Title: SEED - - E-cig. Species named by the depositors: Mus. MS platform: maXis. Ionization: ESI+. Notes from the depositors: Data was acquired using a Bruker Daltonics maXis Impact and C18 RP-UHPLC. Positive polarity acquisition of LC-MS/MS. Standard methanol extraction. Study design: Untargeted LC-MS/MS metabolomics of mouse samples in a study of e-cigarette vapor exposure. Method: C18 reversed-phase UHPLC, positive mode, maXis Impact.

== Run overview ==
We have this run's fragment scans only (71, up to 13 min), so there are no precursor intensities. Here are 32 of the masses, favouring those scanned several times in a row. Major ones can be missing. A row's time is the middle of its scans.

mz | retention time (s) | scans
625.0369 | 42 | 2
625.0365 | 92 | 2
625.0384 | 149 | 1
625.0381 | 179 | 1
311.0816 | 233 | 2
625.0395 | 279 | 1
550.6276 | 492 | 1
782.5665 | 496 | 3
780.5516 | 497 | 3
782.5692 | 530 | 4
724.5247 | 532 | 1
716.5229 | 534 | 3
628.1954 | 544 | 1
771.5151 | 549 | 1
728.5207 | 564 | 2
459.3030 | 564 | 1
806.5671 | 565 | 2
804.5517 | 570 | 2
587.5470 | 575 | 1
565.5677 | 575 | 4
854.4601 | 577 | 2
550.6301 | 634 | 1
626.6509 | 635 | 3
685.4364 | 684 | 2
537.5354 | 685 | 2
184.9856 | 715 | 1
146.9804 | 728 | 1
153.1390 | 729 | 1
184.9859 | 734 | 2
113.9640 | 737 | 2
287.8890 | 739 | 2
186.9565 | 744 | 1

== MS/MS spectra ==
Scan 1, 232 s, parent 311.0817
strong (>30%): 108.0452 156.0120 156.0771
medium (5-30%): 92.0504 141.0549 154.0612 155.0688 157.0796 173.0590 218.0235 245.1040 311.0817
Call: [M+H]+ of C12H14N4O4S, probably Sulfadimethoxine, COc1cc(NS(=O)(=O)c2ccc(N)cc2)nc(OC)n1. Class: Benzene and substituted derivatives.
Assigned peaks: 92.0504 C6H6N+ | 108.0452 C6H6NO+ | 141.0549 C7H9O3+ | 154.0612 C6H8N3O2+ | 155.0688 C8H11O3+ | 156.0120 C6H6NO2S+ | 218.0235 C6H8N3O4S+ | 245.1040 C12H13N4O2+ | 311.0817 C12H15N4O4S+ (precursor)
Possible structures for C12H14N4O4S [M+H]+ (probability): Sulfadimethoxine, COc1cc(NS(=O)(=O)c2ccc(N)cc2)nc(OC)n1 (79%) | sulphamoprine, COc1cc(OC)nc(NS(=O)(=O)c2ccc(N)cc2)n1 (9%) | Sulfadoxine, COc1ncnc(NS(=O)(=O)c2ccc(N)cc2)c1OC (5%) | other (7%)

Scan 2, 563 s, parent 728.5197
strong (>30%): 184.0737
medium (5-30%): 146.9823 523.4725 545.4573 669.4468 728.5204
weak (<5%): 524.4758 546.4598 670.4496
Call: Likely formula C40H74NO8P ([M+H]+, ion C40H75NO8P+). Class: Glycerophospholipids.
Assigned peaks: 146.9823 C4H4O4P+ | 669.4468 C37H66O8P+ | 728.5204 C40H75NO8P+ (precursor)

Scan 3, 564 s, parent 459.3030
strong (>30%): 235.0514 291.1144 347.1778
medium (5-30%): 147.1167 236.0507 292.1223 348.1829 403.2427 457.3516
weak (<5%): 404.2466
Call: Likely formula C28H43O3P ([M+H]+, ion C28H44O3P+). Class: Benzene and substituted derivatives.
Assigned peaks: 147.1167 C11H15+ | 291.1144 C16H20O3P+ | 347.1778 C20H28O3P+
Possible structures for C28H43O3P [M+H]+ (probability): bis(2,4-ditert-butylphenyl) hydrogen phosphite, CC(C)(C)c1ccc(OP(O)Oc2ccc(C(C)(C)C)cc2C(C)(C)C)c(C(C)(C)C)c1 (49%) | bis(3,5-ditert-butylphenyl) hydrogen phosphite, CC(C)(C)c1cc(OP(O)Oc2cc(C(C)(C)C)cc(C(C)(C)C)c2)cc(C(C)(C)C)c1 (3%) | bis(3,4-ditert-butylphenyl) hydrogen phosphite, CC(C)(C)c1ccc(OP(O)Oc2ccc(C(C)(C)C)c(C(C)(C)C)c2)cc1C(C)(C)C (3%) | other (45%)

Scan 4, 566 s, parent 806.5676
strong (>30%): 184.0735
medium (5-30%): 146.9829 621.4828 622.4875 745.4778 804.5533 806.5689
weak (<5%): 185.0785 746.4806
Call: Likely formula C46H80NO8P ([M+H]+, ion C46H81NO8P+). Class: Glycerophospholipids.
Assigned peaks: 146.9829 C4H4O4P+ | 806.5689 C46H81NO8P+ (precursor)

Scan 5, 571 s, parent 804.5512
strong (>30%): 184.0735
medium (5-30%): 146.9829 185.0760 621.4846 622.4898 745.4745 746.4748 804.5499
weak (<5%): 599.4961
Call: [M+H]+ of PC 38:7, C46H78NO8P.
Assigned peaks: 146.9829 C4H4O4P+ | 745.4745 C43H70O8P+ | 746.4748 C42H69NO8P+ | 804.5499 C46H79NO8P+ (precursor)

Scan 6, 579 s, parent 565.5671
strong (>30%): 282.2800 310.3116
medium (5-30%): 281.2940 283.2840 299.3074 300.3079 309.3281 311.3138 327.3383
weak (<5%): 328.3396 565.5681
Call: [M+H]+ of C36H72N2O2; probably N-[2-(hexadecanoylamino)ethyl]octadecanamide, CCCCCCCCCCCCCCCCCC(=O)NCCNC(=O)CCCCCCCCCCCCCCC or a near isomer. Class: Fatty Acyls.
Assigned peaks: 281.2940 C18H37N2+ | 282.2800 C18H36NO+ | 310.3116 C20H40NO+ | 327.3383 C20H43N2O+ | 565.5681 C36H73N2O2+ (precursor)

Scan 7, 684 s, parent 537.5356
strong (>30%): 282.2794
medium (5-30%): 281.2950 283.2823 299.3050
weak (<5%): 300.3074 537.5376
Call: [M+H]+ of C34H68N2O2; a weak lead is N-[2-(hexadecanoylamino)ethyl]hexadecanamide, CCCCCCCCCCCCCCCC(=O)NCCNC(=O)CCCCCCCCCCCCCCC or something close to it. Class: Fatty Acyls.
Assigned peaks: 281.2950 C18H37N2+ | 282.2794 C18H36NO+ | 299.3050 C18H39N2O+ | 537.5376 C34H69N2O2+ (precursor)

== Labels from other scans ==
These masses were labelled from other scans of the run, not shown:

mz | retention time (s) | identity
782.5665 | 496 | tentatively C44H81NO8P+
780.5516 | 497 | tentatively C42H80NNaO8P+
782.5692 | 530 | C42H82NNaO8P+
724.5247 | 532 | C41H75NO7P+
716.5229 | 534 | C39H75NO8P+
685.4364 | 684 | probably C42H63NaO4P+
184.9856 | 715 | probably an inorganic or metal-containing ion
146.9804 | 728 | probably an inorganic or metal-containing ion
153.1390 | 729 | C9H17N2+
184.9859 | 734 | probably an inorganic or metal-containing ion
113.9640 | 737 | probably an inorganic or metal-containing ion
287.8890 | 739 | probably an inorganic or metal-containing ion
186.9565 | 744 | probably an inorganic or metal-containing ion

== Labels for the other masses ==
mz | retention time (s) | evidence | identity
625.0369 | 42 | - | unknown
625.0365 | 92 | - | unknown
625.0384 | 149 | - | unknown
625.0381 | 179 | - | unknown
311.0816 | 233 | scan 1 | likely Sulfadimethoxine, C12H14N4O4S [M+H]+, often an added standard
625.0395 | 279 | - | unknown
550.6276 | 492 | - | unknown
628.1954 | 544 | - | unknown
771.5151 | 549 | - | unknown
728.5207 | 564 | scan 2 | probably C40H74NO8P [M+H]+
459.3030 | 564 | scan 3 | probably C28H43O3P [M+H]+
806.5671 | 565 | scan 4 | probably C46H80NO8P [M+H]+
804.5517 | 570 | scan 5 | PC 38:7, C46H78NO8P [M+H]+
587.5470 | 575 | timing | probably [M+Na]+ of the molecule that gives 565.5677 (likely N-[2-(hexadecanoylamino)ethyl]octadecanamide or an isomer), usually a lab contaminant
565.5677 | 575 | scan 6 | likely N-[2-(hexadecanoylamino)ethyl]octadecanamide or an isomer, C36H72N2O2 [M+H]+, usually a lab contaminant
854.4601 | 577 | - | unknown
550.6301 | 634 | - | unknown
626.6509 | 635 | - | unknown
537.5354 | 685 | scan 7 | tentatively N-[2-(hexadecanoylamino)ethyl]hexadecanamide or an isomer, C34H68N2O2 [M+H]+, usually a lab contaminant

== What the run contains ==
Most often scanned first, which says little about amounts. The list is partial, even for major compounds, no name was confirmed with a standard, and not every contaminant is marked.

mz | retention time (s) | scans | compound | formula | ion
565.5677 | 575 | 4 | likely N-[2-(hexadecanoylamino)ethyl]octadecanamide or an isomer, usually a lab contaminant | C36H72N2O2 | [M+H]+
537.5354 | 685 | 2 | tentatively N-[2-(hexadecanoylamino)ethyl]hexadecanamide or an isomer, usually a lab contaminant | C34H68N2O2 | [M+H]+
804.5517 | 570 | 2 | PC 38:7 | C46H78NO8P | [M+H]+
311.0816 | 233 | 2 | likely Sulfadimethoxine, often an added standard | C12H14N4O4S | [M+H]+